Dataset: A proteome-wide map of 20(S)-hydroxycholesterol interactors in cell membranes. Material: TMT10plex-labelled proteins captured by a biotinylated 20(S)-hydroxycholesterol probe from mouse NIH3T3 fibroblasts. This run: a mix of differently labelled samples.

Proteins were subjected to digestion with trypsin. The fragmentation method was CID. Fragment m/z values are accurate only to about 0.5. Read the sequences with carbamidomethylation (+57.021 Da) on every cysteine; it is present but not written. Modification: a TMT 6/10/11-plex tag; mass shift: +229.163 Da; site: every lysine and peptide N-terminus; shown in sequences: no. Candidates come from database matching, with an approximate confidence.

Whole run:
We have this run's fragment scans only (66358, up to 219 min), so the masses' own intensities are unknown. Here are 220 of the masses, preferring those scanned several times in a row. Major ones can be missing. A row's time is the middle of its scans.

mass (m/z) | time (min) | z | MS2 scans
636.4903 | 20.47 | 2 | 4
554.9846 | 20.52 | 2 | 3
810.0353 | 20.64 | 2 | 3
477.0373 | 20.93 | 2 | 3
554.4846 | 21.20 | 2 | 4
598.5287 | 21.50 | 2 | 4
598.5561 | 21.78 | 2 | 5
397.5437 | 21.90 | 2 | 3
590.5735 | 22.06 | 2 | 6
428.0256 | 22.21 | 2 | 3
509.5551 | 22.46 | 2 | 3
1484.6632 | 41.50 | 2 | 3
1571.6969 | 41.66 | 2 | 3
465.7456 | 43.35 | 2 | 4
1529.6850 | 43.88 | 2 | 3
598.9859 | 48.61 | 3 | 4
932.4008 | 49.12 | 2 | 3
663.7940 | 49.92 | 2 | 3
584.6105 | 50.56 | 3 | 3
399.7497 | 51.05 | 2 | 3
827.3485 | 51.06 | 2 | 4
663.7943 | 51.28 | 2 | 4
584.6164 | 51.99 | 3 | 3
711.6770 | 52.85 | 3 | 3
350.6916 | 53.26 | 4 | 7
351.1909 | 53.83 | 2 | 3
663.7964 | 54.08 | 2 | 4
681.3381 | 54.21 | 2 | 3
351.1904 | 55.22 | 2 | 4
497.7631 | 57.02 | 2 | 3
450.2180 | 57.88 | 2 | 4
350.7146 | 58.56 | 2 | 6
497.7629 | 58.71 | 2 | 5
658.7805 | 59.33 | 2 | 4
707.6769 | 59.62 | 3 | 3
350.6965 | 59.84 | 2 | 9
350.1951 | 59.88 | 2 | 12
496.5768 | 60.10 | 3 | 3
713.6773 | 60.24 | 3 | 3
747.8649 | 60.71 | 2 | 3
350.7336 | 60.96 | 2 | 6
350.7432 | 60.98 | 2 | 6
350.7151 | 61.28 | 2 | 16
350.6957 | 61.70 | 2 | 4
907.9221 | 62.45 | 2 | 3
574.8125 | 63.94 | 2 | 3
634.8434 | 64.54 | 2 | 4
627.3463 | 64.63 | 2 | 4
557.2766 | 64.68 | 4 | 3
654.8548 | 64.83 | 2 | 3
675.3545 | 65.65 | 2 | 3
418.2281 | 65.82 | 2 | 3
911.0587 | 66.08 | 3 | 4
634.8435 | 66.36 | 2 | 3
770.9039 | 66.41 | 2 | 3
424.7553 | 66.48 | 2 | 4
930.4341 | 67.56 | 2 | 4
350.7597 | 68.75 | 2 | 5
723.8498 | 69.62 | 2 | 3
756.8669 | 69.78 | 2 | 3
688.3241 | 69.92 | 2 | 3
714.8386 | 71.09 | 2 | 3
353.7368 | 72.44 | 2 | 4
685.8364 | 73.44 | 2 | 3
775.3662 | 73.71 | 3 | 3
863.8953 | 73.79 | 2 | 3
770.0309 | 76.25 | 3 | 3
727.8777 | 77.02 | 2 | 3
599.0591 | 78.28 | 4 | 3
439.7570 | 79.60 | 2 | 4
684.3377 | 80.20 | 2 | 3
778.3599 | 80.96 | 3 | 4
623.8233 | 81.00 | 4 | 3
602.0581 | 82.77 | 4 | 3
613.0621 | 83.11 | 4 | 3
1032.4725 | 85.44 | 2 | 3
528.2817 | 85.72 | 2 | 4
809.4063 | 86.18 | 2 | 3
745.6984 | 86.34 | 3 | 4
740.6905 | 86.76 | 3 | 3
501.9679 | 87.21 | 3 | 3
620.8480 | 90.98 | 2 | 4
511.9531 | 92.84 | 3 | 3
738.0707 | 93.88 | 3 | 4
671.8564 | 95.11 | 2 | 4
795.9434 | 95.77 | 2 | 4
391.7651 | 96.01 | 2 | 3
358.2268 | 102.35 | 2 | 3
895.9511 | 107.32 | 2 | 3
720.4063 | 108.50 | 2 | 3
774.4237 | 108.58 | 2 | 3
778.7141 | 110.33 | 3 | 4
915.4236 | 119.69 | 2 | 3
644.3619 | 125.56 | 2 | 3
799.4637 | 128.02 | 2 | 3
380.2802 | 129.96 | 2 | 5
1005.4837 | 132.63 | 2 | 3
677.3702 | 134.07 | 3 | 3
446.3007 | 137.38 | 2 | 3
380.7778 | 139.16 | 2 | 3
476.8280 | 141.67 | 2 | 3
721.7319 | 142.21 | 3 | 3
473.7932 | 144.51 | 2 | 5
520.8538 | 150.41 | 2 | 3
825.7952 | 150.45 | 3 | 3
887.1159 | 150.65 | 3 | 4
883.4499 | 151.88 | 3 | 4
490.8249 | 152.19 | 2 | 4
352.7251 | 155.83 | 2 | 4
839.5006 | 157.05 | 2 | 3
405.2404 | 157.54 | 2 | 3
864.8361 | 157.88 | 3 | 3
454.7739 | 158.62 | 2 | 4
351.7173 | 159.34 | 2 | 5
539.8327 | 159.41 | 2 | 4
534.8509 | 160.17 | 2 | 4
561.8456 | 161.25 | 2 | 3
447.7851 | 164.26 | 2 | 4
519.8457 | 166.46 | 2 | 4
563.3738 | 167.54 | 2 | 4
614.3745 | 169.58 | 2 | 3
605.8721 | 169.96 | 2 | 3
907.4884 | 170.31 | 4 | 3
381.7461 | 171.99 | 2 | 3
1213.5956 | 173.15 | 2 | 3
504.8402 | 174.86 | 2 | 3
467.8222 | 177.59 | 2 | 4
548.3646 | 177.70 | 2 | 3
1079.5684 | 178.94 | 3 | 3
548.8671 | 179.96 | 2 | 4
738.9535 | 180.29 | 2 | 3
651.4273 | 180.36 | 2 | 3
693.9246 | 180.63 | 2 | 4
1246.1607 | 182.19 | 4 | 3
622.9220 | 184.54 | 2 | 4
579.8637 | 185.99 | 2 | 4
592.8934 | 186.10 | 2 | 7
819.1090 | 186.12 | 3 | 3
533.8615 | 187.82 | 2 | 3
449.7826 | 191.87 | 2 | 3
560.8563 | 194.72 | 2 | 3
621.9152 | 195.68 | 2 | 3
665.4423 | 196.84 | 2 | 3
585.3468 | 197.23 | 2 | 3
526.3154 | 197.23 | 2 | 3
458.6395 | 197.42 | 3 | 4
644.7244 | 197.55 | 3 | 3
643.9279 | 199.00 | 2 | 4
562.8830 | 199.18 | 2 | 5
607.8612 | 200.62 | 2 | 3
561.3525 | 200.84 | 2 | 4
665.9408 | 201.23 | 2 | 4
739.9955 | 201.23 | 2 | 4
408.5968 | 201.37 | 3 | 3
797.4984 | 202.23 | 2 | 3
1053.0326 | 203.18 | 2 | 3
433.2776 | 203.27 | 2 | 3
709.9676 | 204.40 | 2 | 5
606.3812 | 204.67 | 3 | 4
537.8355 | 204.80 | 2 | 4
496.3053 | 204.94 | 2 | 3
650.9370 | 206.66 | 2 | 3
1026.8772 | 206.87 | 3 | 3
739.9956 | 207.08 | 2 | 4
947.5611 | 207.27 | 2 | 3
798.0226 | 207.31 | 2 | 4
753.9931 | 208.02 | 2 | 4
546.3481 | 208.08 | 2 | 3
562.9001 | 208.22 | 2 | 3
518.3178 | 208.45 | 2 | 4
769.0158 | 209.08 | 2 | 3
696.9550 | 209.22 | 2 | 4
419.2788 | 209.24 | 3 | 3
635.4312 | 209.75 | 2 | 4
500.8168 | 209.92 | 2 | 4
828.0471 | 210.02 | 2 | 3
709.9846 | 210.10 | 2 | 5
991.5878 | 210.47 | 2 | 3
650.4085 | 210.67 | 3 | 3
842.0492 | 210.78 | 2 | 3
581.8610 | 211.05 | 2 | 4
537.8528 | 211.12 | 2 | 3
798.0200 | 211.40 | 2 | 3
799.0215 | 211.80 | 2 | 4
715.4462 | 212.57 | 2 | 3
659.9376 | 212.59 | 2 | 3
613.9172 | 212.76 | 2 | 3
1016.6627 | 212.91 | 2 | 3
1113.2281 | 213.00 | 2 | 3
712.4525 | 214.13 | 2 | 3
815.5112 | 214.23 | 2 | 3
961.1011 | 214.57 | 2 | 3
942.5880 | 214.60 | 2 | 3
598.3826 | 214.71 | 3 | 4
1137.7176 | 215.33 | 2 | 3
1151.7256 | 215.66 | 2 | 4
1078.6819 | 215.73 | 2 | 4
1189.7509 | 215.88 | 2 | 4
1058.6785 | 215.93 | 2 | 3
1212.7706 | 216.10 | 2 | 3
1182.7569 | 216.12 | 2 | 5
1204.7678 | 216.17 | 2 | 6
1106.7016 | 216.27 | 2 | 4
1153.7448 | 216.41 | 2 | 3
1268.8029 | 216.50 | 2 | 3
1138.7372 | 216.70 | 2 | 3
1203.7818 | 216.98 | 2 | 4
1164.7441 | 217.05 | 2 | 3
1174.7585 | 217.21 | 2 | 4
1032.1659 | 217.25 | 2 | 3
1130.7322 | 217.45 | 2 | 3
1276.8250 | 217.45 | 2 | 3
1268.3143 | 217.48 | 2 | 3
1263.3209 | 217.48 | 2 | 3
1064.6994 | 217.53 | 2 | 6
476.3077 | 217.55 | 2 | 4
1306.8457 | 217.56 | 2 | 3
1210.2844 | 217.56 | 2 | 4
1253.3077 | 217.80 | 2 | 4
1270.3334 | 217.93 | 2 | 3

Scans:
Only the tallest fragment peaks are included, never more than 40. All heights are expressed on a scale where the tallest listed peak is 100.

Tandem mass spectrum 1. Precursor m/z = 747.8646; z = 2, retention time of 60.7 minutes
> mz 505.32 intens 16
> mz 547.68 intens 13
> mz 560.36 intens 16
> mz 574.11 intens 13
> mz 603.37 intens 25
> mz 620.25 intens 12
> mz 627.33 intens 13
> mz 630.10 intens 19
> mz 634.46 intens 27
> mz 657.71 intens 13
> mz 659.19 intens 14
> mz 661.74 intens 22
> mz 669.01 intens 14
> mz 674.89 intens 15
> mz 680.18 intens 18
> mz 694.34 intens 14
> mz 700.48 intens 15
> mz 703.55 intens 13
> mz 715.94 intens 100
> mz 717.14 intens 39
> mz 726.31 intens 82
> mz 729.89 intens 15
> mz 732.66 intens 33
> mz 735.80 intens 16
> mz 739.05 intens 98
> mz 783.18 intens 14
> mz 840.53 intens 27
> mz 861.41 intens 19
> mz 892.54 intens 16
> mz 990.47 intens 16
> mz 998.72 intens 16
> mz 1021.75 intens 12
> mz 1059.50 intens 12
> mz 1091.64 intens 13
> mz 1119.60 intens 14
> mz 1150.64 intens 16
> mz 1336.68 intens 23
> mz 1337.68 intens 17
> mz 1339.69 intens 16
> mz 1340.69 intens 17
Peak identities:
  505.32 y2 +EK
  634.46 y3 +E
  892.54 y5 +EE
  1150.64 y7 +EE
  603.37 b3 +DEE
  861.41 b5 +EE
  990.47 b6 +E
  1119.60 b7 +E
  739.05 p-H2O^2+
Match: DEEEEEEK
Est. probability: 99%
Alternatives: none
Protein: Calnexin (Canx, P35564) (or a close relative)

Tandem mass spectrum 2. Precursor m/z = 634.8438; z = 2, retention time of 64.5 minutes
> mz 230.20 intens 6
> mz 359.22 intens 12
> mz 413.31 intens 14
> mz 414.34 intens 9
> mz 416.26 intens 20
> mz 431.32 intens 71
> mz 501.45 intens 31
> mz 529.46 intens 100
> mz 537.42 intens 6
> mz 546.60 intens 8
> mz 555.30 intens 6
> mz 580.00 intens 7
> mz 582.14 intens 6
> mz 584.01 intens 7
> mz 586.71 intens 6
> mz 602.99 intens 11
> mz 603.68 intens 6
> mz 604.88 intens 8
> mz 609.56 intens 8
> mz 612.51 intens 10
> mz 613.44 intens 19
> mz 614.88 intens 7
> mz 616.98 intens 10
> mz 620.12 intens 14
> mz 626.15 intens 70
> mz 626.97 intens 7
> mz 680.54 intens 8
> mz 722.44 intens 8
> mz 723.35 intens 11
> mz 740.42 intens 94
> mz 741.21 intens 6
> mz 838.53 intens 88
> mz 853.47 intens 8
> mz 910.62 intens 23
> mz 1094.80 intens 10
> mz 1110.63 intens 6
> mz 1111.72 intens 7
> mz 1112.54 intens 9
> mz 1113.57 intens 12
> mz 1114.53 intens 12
Peak identities:
  431.32 y3 +QQR
  546.60 y4 +D
  740.42 y6 +PP
  853.47 y7 +I
  910.62 y8 +G
  359.22 b1 +E
  416.26 b2 +G
  529.46 b3 +I
  838.53 b6 +PPD
  1094.80 b8 +QQ
  413.31 y3-H2O
  722.44 y6-H2O
  501.45 a3
  723.35 b5 or y6-NH3
  626.15 p-H2O^2+
Match: EGIPPDQQR
Est. probability: 99%
Alternatives: none
Protein: Ubiquitin-ribosomal protein eS31 fusion protein (Rps27a, P62983) (or a close relative)

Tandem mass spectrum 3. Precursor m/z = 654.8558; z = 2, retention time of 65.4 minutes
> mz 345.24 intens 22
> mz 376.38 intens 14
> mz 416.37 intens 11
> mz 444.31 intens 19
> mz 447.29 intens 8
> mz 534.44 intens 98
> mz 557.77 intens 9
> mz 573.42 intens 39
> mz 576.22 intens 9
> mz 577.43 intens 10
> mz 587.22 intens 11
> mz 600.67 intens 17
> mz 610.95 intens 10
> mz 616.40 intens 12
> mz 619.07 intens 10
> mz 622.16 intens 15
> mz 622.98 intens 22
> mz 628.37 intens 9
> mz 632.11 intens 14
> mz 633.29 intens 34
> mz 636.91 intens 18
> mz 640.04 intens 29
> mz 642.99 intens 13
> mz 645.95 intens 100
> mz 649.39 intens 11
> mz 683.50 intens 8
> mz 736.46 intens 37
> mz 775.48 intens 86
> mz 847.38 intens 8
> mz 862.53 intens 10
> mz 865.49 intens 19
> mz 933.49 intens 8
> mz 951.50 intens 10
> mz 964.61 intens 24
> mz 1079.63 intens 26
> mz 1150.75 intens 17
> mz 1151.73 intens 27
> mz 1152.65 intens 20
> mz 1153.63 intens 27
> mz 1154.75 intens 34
Peak identities:
  376.38 y1 +K
  447.29 y2 +A
  534.44 y3 +S
  649.39 y4 +D
  736.46 y5 +S
  865.49 y6 +E
  964.61 y7 +V
  345.24 b1 +D
  444.31 b2 +V
  573.42 b3 +E
  775.48 b5 +SD
  862.53 b6 +S
  933.49 b7 +A
  416.37 a2
  645.95 p-H2O^2+
Match: DVESDSAK
Est. probability: 99%
Alternatives: none
Protein: Protein disulfide-isomerase (P4hb, P09103)

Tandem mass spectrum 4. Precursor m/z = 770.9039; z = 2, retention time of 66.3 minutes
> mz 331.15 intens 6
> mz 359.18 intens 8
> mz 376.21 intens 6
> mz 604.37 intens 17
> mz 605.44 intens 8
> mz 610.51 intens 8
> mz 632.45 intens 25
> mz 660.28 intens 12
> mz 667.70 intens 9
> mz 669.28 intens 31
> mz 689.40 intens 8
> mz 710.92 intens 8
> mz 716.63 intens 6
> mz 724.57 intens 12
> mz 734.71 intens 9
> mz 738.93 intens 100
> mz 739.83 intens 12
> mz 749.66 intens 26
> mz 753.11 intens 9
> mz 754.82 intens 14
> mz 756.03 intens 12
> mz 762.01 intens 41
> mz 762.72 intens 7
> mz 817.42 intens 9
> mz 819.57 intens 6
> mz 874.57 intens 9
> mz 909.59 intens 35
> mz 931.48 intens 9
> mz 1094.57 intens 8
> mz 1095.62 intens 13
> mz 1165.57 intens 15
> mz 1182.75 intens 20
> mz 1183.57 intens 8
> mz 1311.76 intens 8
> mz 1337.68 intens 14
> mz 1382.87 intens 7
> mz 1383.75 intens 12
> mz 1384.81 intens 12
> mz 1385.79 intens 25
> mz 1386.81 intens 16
Peak identities:
  376.21 y1 +K
  610.51 y3 +YA
  667.70 y4 +G
  724.57 y5 +G
  909.59 y7 +GQ
  1095.62 y9 +GE
  1182.75 y10 +S
  632.45 b4
  689.40 b5 +G
  817.42 b6 +Q
  874.57 b7 +G
  931.48 b8 +G
  1094.57 b9 +Y
  1165.57 b10 +A
  604.37 a4
  762.01 p-H2O^2+
  1183.57 y10 M+1
Match: ESGEGQGGYAK
Est. probability: 99%
Alternatives: none
Protein: NAD(P) transhydrogenase, mitochondrial (Nnt, Q61941)

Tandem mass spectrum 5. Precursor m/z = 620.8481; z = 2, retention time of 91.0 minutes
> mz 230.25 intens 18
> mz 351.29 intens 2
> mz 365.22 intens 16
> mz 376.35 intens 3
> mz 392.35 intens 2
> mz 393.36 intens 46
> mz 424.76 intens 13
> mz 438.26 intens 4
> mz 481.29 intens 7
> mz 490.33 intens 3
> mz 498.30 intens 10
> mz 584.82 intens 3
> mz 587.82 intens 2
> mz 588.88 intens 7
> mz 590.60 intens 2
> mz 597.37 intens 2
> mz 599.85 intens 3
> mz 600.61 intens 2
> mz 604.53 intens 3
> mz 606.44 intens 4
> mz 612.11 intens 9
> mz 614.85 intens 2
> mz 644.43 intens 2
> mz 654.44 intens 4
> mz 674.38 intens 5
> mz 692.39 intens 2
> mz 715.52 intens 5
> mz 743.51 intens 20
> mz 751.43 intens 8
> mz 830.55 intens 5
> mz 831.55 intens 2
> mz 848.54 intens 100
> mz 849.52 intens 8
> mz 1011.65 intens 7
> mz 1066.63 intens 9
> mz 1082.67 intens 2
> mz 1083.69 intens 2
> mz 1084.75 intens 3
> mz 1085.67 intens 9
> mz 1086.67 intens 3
Peak identities:
  498.30 y4
  597.37 y5 +V
  654.44 y6 +G
  751.43 y7 +P
  376.35 y7^2+
  848.54 y8 +P
  424.76 y8^2+
  393.36 b1 +Y
  490.33 b2 +P
  644.43 b4 +PG
  743.51 b5 +V
  1066.63 b8 +PPE
  481.29 y4-NH3
  830.55 y8-H2O
  365.22 a1
  715.52 a5
  612.11 p-H2O^2+
  849.52 y8 M+1
Match: YPPGVPPER
Est. probability: 99%
Alternatives: none
Protein: Prostaglandin G/H synthase 1 (Ptgs1, P22437)

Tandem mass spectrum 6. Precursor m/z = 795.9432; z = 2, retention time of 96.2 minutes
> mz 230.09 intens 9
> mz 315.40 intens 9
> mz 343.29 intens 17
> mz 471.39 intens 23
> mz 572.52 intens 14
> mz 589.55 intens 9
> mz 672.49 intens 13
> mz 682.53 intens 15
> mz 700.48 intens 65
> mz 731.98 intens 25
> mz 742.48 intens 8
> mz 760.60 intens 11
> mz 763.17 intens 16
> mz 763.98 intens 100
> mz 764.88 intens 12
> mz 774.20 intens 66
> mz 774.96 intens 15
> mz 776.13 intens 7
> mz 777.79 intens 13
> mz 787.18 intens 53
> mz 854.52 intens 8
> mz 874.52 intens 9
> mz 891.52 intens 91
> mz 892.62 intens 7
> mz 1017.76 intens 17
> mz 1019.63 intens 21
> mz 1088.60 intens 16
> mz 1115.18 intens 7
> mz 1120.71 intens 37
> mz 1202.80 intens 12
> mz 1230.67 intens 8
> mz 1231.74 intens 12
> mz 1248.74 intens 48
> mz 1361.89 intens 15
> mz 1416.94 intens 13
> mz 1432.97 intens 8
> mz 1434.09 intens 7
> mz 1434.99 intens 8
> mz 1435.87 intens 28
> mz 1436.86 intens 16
Peak identities:
  891.52 y8
  1019.63 y9 +Q
  1120.71 y10 +T
  1248.74 y11 +Q
  343.29 b1 +I
  471.39 b2 +Q
  572.52 b3 +T
  700.48 b4 +Q
  854.52 b6 +PG
  1017.76 b7 +Y
  1088.60 b8 +A
  1202.80 b9 +N
  1416.94 b11 +TL
  874.52 y8-NH3
  1230.67 y11-H2O
  1231.74 y11-NH3
  682.53 b4-H2O
  315.40 a1
  672.49 a4
  787.18 p-H2O^2+
  892.62 y8 M+1
Match: IQTQPGYANTLR
Est. probability: 99%
Alternatives: none
Protein: Solute carrier family 25 member 3 (Slc25a3, Q8VEM8)

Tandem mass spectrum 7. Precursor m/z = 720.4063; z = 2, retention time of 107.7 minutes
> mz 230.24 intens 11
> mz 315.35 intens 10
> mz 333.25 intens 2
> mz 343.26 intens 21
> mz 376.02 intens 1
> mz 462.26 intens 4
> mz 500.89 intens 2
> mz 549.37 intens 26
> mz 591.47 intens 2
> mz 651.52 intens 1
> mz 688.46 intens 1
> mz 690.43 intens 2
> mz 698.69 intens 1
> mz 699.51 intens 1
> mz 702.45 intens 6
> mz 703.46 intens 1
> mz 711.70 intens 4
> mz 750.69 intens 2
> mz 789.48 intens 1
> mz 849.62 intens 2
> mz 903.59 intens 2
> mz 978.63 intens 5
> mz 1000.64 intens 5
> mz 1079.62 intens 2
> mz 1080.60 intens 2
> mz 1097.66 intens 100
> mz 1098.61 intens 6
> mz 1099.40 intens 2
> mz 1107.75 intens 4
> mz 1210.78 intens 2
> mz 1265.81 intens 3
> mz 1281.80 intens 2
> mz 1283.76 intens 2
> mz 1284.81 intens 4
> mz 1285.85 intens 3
Peak identities:
  333.25 y3 +SAR
  462.26 y4 +E
  591.47 y5 +E
  690.43 y6 +V
  1000.64 y9 +PNV
  1097.66 y10 +P
  549.37 y10^2+
  343.26 b1 +L
  651.52 b4 +PPN
  849.62 b6 +VV
  978.63 b7 +E
  1107.75 b8 +E
  1265.81 b10 +SA
  1079.62 y10-H2O
  315.35 a1
  711.70 p-H2O^2+
  1098.61 y10 M+1
Match: LPPNVVEESAR
Est. probability: 99%
Alternatives: none
Protein: Alpha-2-macroglobulin (A2M, Q7SIH1, Bos taurus), a common contaminant

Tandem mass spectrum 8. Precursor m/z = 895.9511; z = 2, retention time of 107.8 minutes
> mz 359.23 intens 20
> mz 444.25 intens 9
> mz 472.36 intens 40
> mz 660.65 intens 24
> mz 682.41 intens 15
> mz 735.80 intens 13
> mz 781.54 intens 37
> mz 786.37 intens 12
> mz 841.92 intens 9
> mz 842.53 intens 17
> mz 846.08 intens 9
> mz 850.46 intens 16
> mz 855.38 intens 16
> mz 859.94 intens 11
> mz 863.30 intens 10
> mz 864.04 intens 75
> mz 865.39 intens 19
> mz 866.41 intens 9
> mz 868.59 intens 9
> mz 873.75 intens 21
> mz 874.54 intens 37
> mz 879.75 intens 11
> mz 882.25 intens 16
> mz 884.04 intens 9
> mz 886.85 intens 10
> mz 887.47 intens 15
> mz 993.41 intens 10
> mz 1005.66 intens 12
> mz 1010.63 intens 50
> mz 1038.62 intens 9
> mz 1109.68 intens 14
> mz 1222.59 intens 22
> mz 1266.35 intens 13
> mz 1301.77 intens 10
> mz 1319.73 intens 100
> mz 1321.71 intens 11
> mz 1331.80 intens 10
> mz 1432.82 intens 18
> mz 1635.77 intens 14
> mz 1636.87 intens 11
Peak identities:
  682.41 y5
  1010.63 y8 +QAE
  1222.59 y10 +PD
  1319.73 y11 +P
  660.65 y11^2+
  1432.82 y12 +L
  472.36 b2 +EL
  781.54 b5 +PPD
  1109.68 b8 +QAE
  865.39 y7-NH3
  1301.77 y11-H2O
  444.25 a2
  359.23 y3 or b1
  886.85 p-H2O^2+
  866.41 y7-NH3 M+1
Match: ELPPDQAEYCIAR
Est. probability: 99%
Alternatives: none
Protein: Alpha-actinin-1 (Actn1, Q7TPR4) (or a close relative)

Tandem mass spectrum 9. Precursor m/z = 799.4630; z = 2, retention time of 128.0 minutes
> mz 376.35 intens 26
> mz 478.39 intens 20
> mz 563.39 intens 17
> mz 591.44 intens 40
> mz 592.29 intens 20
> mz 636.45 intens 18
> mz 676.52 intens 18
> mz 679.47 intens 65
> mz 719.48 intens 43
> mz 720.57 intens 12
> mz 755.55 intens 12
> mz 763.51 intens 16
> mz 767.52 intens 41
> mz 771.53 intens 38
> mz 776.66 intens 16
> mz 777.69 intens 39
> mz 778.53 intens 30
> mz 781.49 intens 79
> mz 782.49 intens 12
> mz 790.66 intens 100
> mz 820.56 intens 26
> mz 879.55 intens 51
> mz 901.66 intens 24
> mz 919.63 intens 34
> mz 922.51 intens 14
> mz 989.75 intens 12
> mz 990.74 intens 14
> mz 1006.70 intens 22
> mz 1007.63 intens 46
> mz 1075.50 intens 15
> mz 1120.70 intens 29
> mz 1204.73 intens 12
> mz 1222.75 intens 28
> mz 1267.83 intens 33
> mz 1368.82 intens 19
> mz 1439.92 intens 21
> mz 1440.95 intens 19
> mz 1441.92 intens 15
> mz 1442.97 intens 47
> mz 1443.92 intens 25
Peak identities:
  376.35 y1 +K
  679.47 y4 +SSE
  778.53 y5 +V
  879.55 y6 +T
  1007.63 y7 +Q
  1120.70 y8 +L
  1267.83 y9 +F
  478.39 b2 +TF
  591.44 b3 +L
  719.48 b4 +Q
  820.56 b5 +T
  919.63 b6 +V
  1006.70 b7 +S
  1222.75 b9 +SE
  901.66 b6-H2O
  1204.73 b9-H2O
  563.39 a3
  790.66 p-H2O^2+
  720.57 b4 M+1
Match: TFLQTVSSEK
Est. probability: 99%
Alternatives: none
Protein: Large ribosomal subunit protein mL53 (Mrpl53, Q9D1H8)

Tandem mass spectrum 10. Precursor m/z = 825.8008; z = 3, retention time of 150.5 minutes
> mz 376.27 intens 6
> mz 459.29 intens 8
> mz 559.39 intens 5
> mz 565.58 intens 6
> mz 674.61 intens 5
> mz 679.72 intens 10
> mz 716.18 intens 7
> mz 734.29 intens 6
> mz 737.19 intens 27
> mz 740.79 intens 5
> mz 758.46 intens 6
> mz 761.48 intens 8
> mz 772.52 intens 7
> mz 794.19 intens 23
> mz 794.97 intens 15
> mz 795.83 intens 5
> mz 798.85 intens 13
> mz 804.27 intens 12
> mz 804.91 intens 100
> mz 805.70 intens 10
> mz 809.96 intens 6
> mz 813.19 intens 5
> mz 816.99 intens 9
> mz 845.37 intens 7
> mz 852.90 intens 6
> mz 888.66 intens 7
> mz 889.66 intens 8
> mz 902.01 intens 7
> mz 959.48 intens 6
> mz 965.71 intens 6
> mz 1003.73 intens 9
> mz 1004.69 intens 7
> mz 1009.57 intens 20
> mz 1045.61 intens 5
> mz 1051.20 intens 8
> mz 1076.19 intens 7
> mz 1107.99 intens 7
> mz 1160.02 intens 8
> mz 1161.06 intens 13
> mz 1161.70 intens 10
Peak identities:
  376.27 y1 +K
  674.61 y4 +QGL
  888.66 y6 +TL
  1003.73 y7 +D
  852.90 y11^2+
  1009.57 y14^2+ +ALE
  459.29 b2 +ND
  772.52 b5 +ALE
  565.58 b6^2+ +K
  679.72 b8^2+ +VE
  737.19 b9^2+ +D
  965.71 b13^2+
  1004.69 y7 M+1
Match: NDALEKVEDDTLQGLK
Est. probability: 99%
Alternatives: none
Protein: Very long-chain specific acyl-CoA dehydrogenase, mitochondrial (Acadvl, P50544)

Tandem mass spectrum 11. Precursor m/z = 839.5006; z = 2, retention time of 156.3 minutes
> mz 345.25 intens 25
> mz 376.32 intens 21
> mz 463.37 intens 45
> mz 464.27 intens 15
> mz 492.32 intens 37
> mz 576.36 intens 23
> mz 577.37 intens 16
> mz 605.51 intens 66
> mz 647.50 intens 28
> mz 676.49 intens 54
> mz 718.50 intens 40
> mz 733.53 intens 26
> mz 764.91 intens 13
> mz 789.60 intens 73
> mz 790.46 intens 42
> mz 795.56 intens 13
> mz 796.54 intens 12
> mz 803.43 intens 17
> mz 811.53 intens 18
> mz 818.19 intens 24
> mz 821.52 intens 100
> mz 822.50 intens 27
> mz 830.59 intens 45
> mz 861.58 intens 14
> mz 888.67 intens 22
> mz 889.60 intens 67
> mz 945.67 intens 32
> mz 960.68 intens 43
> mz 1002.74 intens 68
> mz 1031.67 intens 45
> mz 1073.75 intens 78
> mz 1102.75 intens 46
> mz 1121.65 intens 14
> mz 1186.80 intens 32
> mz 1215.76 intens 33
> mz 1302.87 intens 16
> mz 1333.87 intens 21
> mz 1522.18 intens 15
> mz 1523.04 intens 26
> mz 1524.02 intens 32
Peak identities:
  376.32 y1 +K
  463.37 y2 +S
  576.36 y3 +I
  647.50 y4 +A
  718.50 y5 +A
  789.60 y6 +A
  888.67 y7 +V
  945.67 y8 +G
  1002.74 y9 +G
  1073.75 y10 +A
  1186.80 y11 +L
  1333.87 y12 +F
  345.25 b1 +D
  492.32 b2 +F
  605.51 b3 +L
  676.49 b4 +A
  733.53 b5 +G
  889.60 b7 +GV
  960.68 b8 +A
  1031.67 b9 +A
  1102.75 b10 +A
  1215.76 b11 +I
  1302.87 b12 +S
  861.58 a7
  830.59 p-H2O^2+
Match: DFLAGGVAAAISK
Est. probability: 99%
Alternatives: none
Protein: ADP/ATP translocase 2 (Slc25a5, P51881)

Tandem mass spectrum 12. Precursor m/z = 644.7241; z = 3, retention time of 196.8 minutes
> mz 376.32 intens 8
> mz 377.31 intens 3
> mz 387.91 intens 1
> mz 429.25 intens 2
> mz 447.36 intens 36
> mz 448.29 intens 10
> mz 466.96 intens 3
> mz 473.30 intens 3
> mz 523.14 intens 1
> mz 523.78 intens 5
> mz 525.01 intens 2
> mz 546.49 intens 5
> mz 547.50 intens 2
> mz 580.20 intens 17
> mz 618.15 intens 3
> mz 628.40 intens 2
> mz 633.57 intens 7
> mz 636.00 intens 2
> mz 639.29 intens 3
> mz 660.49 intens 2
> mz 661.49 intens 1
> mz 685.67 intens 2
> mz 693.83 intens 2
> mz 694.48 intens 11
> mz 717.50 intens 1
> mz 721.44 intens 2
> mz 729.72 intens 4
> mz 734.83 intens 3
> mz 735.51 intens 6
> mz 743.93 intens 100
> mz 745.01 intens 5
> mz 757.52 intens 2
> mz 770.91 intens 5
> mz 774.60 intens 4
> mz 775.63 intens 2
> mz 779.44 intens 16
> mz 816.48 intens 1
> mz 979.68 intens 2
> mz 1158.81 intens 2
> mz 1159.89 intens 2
Peak identities:
  376.32 y1 +K
  447.36 y2 +A
  546.49 y3 +V
  660.49 y4 +N
  774.60 y5 +N
  466.96 b6^2+
  1158.81 b8 +LI
  580.20 b8^2+
  743.93 b11^2+ +NNV
  779.44 b12^2+ +A
  757.52 y5-NH3
  448.29 y2 M+1
  547.50 y3 M+1
  775.63 y5 M+1
Match: TVLIM[Oxidation]ELINNVAK
Est. probability: 99%
Alternatives: none
Protein: ATP synthase F(1) complex catalytic subunit beta, mitochondrial (Atp5f1b, P56480)

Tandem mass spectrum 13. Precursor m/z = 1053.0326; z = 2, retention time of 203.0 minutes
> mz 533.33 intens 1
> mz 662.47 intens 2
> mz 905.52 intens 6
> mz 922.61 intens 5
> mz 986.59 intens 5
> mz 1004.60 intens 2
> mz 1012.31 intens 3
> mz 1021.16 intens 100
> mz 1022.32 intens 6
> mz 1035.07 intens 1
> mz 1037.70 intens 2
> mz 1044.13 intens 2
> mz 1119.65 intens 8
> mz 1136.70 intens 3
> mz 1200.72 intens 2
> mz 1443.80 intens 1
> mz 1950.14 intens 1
Peak identities:
  1200.72 y10
  1443.80 y12 +QD
  533.33 b3 +FGV
  662.47 b4 +E
  905.52 b6 +QD
  1004.60 b7 +V
  1119.65 b8 +D
Match: FGVEQDVDM[Oxidation]VFASFIR
Est. probability: 90%
Alternatives: none
Protein: Pyruvate kinase PKM (Pkm, P52480)

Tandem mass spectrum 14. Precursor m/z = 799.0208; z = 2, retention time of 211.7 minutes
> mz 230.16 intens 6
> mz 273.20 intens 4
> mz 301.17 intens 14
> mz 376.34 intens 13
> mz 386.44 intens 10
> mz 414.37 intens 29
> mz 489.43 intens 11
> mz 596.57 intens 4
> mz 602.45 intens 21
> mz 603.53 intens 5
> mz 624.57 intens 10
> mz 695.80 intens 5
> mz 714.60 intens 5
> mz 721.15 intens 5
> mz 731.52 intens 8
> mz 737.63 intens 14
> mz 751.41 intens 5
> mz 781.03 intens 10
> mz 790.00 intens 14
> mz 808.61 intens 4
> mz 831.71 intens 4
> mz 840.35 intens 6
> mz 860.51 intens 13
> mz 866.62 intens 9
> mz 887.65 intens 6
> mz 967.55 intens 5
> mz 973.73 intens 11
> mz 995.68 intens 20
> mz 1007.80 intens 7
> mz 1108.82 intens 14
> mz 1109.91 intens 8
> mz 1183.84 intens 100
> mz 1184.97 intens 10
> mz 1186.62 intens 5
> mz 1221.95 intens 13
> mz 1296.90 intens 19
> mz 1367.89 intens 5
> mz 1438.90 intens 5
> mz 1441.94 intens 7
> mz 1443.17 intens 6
Peak identities:
  376.34 y1 +K
  489.43 y2 +L
  602.45 y3 +L
  731.52 y4 +E
  860.51 y5 +E
  973.73 y6 +L
  1183.84 y8 +PI
  1296.90 y9 +L
  301.17 b1 +A
  414.37 b2 +L
  624.57 b4 +PI
  737.63 b5 +L
  866.62 b6 +E
  995.68 b7 +E
  1108.82 b8 +L
  1221.95 b9 +L
  714.60 y4-NH3
  273.20 a1
  386.44 a2
  596.57 a4
  790.00 p-H2O^2+
  603.53 y3 M+1
  1109.91 b8 M+1
  1184.97 y8 M+1
Match: ALPILEELLK
Est. probability: 99%
Alternatives: none
Protein: Protein O-mannosyl-transferase TMTC3 (Tmtc3, Q8BRH0)

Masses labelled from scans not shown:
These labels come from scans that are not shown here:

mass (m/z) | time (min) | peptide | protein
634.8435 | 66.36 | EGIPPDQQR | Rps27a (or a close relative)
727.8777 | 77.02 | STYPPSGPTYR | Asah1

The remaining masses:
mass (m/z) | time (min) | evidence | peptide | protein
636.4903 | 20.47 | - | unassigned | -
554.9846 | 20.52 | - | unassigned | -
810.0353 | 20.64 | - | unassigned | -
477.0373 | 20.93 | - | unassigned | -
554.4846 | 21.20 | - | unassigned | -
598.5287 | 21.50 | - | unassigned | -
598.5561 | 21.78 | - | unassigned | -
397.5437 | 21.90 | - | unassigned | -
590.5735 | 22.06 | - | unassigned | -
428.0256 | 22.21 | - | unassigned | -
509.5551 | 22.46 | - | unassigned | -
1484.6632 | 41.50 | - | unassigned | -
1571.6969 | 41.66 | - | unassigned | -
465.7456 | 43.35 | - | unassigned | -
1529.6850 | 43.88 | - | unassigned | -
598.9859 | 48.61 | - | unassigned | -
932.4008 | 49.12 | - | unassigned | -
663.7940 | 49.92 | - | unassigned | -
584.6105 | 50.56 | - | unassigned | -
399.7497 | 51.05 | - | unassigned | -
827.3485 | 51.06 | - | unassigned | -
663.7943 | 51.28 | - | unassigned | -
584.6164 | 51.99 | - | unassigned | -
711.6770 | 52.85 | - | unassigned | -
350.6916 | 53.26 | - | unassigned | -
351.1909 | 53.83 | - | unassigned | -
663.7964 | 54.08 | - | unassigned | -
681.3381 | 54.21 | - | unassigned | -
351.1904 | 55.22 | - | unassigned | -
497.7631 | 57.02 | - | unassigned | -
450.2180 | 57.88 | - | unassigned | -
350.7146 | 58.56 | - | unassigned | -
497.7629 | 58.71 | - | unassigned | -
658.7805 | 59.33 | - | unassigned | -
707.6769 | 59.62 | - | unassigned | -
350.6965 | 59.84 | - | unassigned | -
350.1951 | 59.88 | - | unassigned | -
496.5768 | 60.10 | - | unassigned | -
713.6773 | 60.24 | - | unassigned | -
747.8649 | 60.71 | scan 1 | DEEEEEEK | Canx (or a close relative)
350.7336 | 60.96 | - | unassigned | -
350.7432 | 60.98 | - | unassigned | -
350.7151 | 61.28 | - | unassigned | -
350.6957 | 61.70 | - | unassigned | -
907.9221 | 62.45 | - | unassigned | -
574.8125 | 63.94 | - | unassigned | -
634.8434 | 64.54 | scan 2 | EGIPPDQQR | Rps27a (or a close relative)
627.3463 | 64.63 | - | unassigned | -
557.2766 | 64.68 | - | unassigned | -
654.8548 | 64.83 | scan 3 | DVESDSAK | P4hb
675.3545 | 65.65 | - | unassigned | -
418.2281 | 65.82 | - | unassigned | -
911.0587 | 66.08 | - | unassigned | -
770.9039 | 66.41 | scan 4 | ESGEGQGGYAK | Nnt
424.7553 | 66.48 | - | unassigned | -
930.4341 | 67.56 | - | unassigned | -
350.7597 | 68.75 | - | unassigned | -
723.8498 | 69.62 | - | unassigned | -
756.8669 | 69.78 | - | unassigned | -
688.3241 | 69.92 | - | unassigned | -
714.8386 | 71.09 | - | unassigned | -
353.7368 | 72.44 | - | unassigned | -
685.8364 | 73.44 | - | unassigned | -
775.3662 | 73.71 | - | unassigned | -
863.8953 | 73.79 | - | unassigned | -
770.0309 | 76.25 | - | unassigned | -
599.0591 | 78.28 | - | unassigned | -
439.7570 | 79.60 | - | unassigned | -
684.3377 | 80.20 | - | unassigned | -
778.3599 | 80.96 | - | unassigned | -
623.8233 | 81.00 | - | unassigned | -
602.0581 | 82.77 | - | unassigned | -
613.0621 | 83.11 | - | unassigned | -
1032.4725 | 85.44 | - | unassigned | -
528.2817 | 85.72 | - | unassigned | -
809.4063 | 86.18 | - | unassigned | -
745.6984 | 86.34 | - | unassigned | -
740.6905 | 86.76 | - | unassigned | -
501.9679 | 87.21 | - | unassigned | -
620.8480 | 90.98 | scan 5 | YPPGVPPER | Ptgs1
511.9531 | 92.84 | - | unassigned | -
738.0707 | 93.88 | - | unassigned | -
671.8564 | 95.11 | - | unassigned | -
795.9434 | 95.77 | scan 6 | IQTQPGYANTLR | Slc25a3
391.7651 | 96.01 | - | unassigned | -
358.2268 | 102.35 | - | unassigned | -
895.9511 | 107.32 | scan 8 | ELPPDQAEYCIAR | Actn1 (or a close relative)
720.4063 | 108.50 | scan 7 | LPPNVVEESAR | A2M of Bos taurus, a contaminant
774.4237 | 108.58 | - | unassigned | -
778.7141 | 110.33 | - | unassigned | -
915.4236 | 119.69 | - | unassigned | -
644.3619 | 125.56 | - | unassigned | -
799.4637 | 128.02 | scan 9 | TFLQTVSSEK | Mrpl53
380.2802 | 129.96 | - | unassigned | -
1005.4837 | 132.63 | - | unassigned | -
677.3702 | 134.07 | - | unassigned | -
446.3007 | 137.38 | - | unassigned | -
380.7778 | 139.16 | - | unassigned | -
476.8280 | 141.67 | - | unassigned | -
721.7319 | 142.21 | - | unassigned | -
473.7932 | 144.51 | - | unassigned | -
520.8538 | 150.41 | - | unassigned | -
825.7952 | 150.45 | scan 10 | NDALEKVEDDTLQGLK | Acadvl
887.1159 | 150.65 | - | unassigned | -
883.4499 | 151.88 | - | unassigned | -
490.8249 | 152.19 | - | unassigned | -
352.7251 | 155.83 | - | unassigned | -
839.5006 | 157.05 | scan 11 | DFLAGGVAAAISK | Slc25a5
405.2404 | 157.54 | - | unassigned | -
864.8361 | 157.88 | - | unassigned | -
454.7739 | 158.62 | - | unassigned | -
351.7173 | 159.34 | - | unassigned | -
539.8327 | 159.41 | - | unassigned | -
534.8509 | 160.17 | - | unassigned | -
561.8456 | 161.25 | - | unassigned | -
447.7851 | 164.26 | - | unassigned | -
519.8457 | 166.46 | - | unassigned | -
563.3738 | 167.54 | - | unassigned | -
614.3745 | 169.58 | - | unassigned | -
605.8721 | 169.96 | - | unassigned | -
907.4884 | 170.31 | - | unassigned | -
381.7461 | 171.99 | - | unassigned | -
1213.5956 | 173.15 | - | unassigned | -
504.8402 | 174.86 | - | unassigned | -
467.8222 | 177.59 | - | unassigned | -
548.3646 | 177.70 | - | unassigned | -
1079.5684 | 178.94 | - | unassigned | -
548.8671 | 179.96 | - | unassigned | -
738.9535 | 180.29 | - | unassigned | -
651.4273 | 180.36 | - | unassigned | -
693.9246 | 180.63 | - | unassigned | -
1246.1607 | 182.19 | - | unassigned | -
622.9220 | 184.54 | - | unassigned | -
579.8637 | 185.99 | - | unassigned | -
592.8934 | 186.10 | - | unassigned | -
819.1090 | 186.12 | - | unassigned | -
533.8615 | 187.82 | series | probably a PEG-type polymer or detergent, in a series with steps of C2H4O | -
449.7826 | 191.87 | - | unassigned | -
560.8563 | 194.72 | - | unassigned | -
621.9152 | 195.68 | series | probably a PEG-type polymer or detergent, in a series with steps of C2H4O | -
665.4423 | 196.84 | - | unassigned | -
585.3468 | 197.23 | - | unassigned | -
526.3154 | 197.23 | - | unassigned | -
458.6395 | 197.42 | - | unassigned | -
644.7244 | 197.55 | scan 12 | TVLIM[Oxidation]ELINNVAK | Atp5f1b
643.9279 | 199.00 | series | probably a PEG-type polymer or detergent, in a series with steps of C2H4O | -
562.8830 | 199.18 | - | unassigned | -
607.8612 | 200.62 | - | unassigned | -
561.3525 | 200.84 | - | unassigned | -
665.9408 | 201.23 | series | probably a PEG-type polymer or detergent, in a series with steps of C2H4O | -
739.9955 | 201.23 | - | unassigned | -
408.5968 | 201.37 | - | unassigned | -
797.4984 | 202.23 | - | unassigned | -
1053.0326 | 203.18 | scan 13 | FGVEQDVDM[Oxidation]VFASFIR | Pkm
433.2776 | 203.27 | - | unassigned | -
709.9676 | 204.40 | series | probably a PEG-type polymer or detergent, in a series with steps of C2H4O | -
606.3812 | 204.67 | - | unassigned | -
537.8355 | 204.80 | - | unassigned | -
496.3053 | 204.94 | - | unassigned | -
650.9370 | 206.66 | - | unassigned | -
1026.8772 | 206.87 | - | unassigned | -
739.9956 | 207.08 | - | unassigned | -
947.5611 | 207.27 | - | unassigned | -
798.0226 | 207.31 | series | probably a PEG-type polymer or detergent, in a series with steps of C2H4O | -
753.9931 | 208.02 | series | probably a PEG-type polymer or detergent, in a series with steps of C2H4O | -
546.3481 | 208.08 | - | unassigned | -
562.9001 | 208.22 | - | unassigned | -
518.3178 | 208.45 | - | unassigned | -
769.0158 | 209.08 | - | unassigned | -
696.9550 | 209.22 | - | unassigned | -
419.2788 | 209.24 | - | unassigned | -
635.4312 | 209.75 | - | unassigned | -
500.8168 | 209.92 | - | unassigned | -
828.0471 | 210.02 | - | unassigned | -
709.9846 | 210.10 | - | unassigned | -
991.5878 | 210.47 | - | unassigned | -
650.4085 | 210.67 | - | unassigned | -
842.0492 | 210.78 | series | probably a PEG-type polymer or detergent, in a series with steps of C2H4O | -
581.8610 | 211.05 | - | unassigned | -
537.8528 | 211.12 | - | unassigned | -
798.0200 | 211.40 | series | probably a PEG-type polymer or detergent, in a series with steps of C2H4O | -
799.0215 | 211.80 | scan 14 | ALPILEELLK | Tmtc3
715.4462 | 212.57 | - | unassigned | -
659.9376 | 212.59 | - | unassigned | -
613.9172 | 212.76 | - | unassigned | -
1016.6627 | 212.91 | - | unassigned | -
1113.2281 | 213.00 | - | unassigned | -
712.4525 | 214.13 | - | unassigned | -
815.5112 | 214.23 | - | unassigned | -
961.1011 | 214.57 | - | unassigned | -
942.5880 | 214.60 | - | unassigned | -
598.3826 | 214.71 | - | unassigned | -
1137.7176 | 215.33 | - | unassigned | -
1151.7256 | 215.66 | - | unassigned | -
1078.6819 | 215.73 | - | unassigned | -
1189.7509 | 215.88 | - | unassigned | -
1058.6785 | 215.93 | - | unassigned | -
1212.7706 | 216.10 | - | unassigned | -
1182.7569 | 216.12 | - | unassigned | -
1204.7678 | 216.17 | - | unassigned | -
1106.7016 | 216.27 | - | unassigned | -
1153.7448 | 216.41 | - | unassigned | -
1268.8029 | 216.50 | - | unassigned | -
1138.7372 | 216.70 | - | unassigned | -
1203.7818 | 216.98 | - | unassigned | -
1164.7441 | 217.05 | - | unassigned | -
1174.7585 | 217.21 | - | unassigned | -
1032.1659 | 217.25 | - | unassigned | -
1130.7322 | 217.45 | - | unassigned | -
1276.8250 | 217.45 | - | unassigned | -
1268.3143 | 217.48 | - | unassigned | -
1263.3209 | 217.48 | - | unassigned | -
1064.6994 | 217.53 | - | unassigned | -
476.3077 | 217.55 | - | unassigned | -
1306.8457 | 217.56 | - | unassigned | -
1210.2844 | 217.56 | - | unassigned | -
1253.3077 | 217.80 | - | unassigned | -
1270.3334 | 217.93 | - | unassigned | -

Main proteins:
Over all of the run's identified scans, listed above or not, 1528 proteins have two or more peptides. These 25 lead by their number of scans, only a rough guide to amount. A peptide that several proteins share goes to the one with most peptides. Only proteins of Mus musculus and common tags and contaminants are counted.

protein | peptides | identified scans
Prolow-density lipoprotein receptor-related protein 1 (Lrp1, Q91ZX7) | 96 | 121
AHNAK nucleoprotein (Ahnak, E9Q616) | 106 | 118
Trypsin (P00761, Sus scrofa), a common contaminant | 29 | 115
Myoferlin (Myof, Q69ZN7) | 86 | 101
ATP synthase F(1) complex catalytic subunit beta, mitochondrial (Atp5f1b, P56480) | 24 | 100
Alpha-2-macroglobulin (A2M, Q7SIH1, Bos taurus), a common contaminant | 57 | 73
60 kDa heat shock protein, mitochondrial (Hspd1, P63038) | 39 | 72
ATP synthase F(1) complex subunit alpha, mitochondrial (Atp5f1a, Q03265) | 31 | 70
Keratin, type II cytoskeletal 1 (KRT1, P04264, Homo sapiens), a common contaminant | 42 | 68
Sarcoplasmic/endoplasmic reticulum calcium ATPase 2 (Atp2a2, O55143) | 37 | 56
Pyruvate carboxylase, mitochondrial (Pc, Q05920) | 44 | 55
Leucine-rich PPR motif-containing protein, mitochondrial (Lrpprc, Q6PB66) | 42 | 52
Protein disulfide-isomerase A3 (Pdia3, P27773) | 40 | 52
Endoplasmin (Hsp90b1, P08113) | 35 | 50
Actin, cytoplasmic 2 (Actg1, P63260) | 20 | 46
Streptavidin (P22629, Streptomyces avidinii), a common contaminant | 17 | 46
Endoplasmic reticulum chaperone BiP (Hspa5, P20029) | 33 | 45
Stress-70 protein, mitochondrial (Hspa9, P38647) | 30 | 45
Keratin, type I cytoskeletal 10 (KRT10, P13645, Homo sapiens), a common contaminant | 32 | 44
Sodium/potassium-transporting ATPase subunit alpha-1 (Atp1a1, Q8VDN2) | 32 | 43
Keratin, type I cytoskeletal 16 (KRT16, P08779, Homo sapiens), a common contaminant | 32 | 43
Solute carrier family 25 member 3 (Slc25a3, Q8VEM8) | 18 | 41
Neutral alpha-glucosidase AB (Ganab, Q8BHN3) | 29 | 40
Non-selective voltage-gated ion channel VDAC1 (Vdac1, Q60932) | 23 | 40
Calnexin (Canx, P35564) | 27 | 37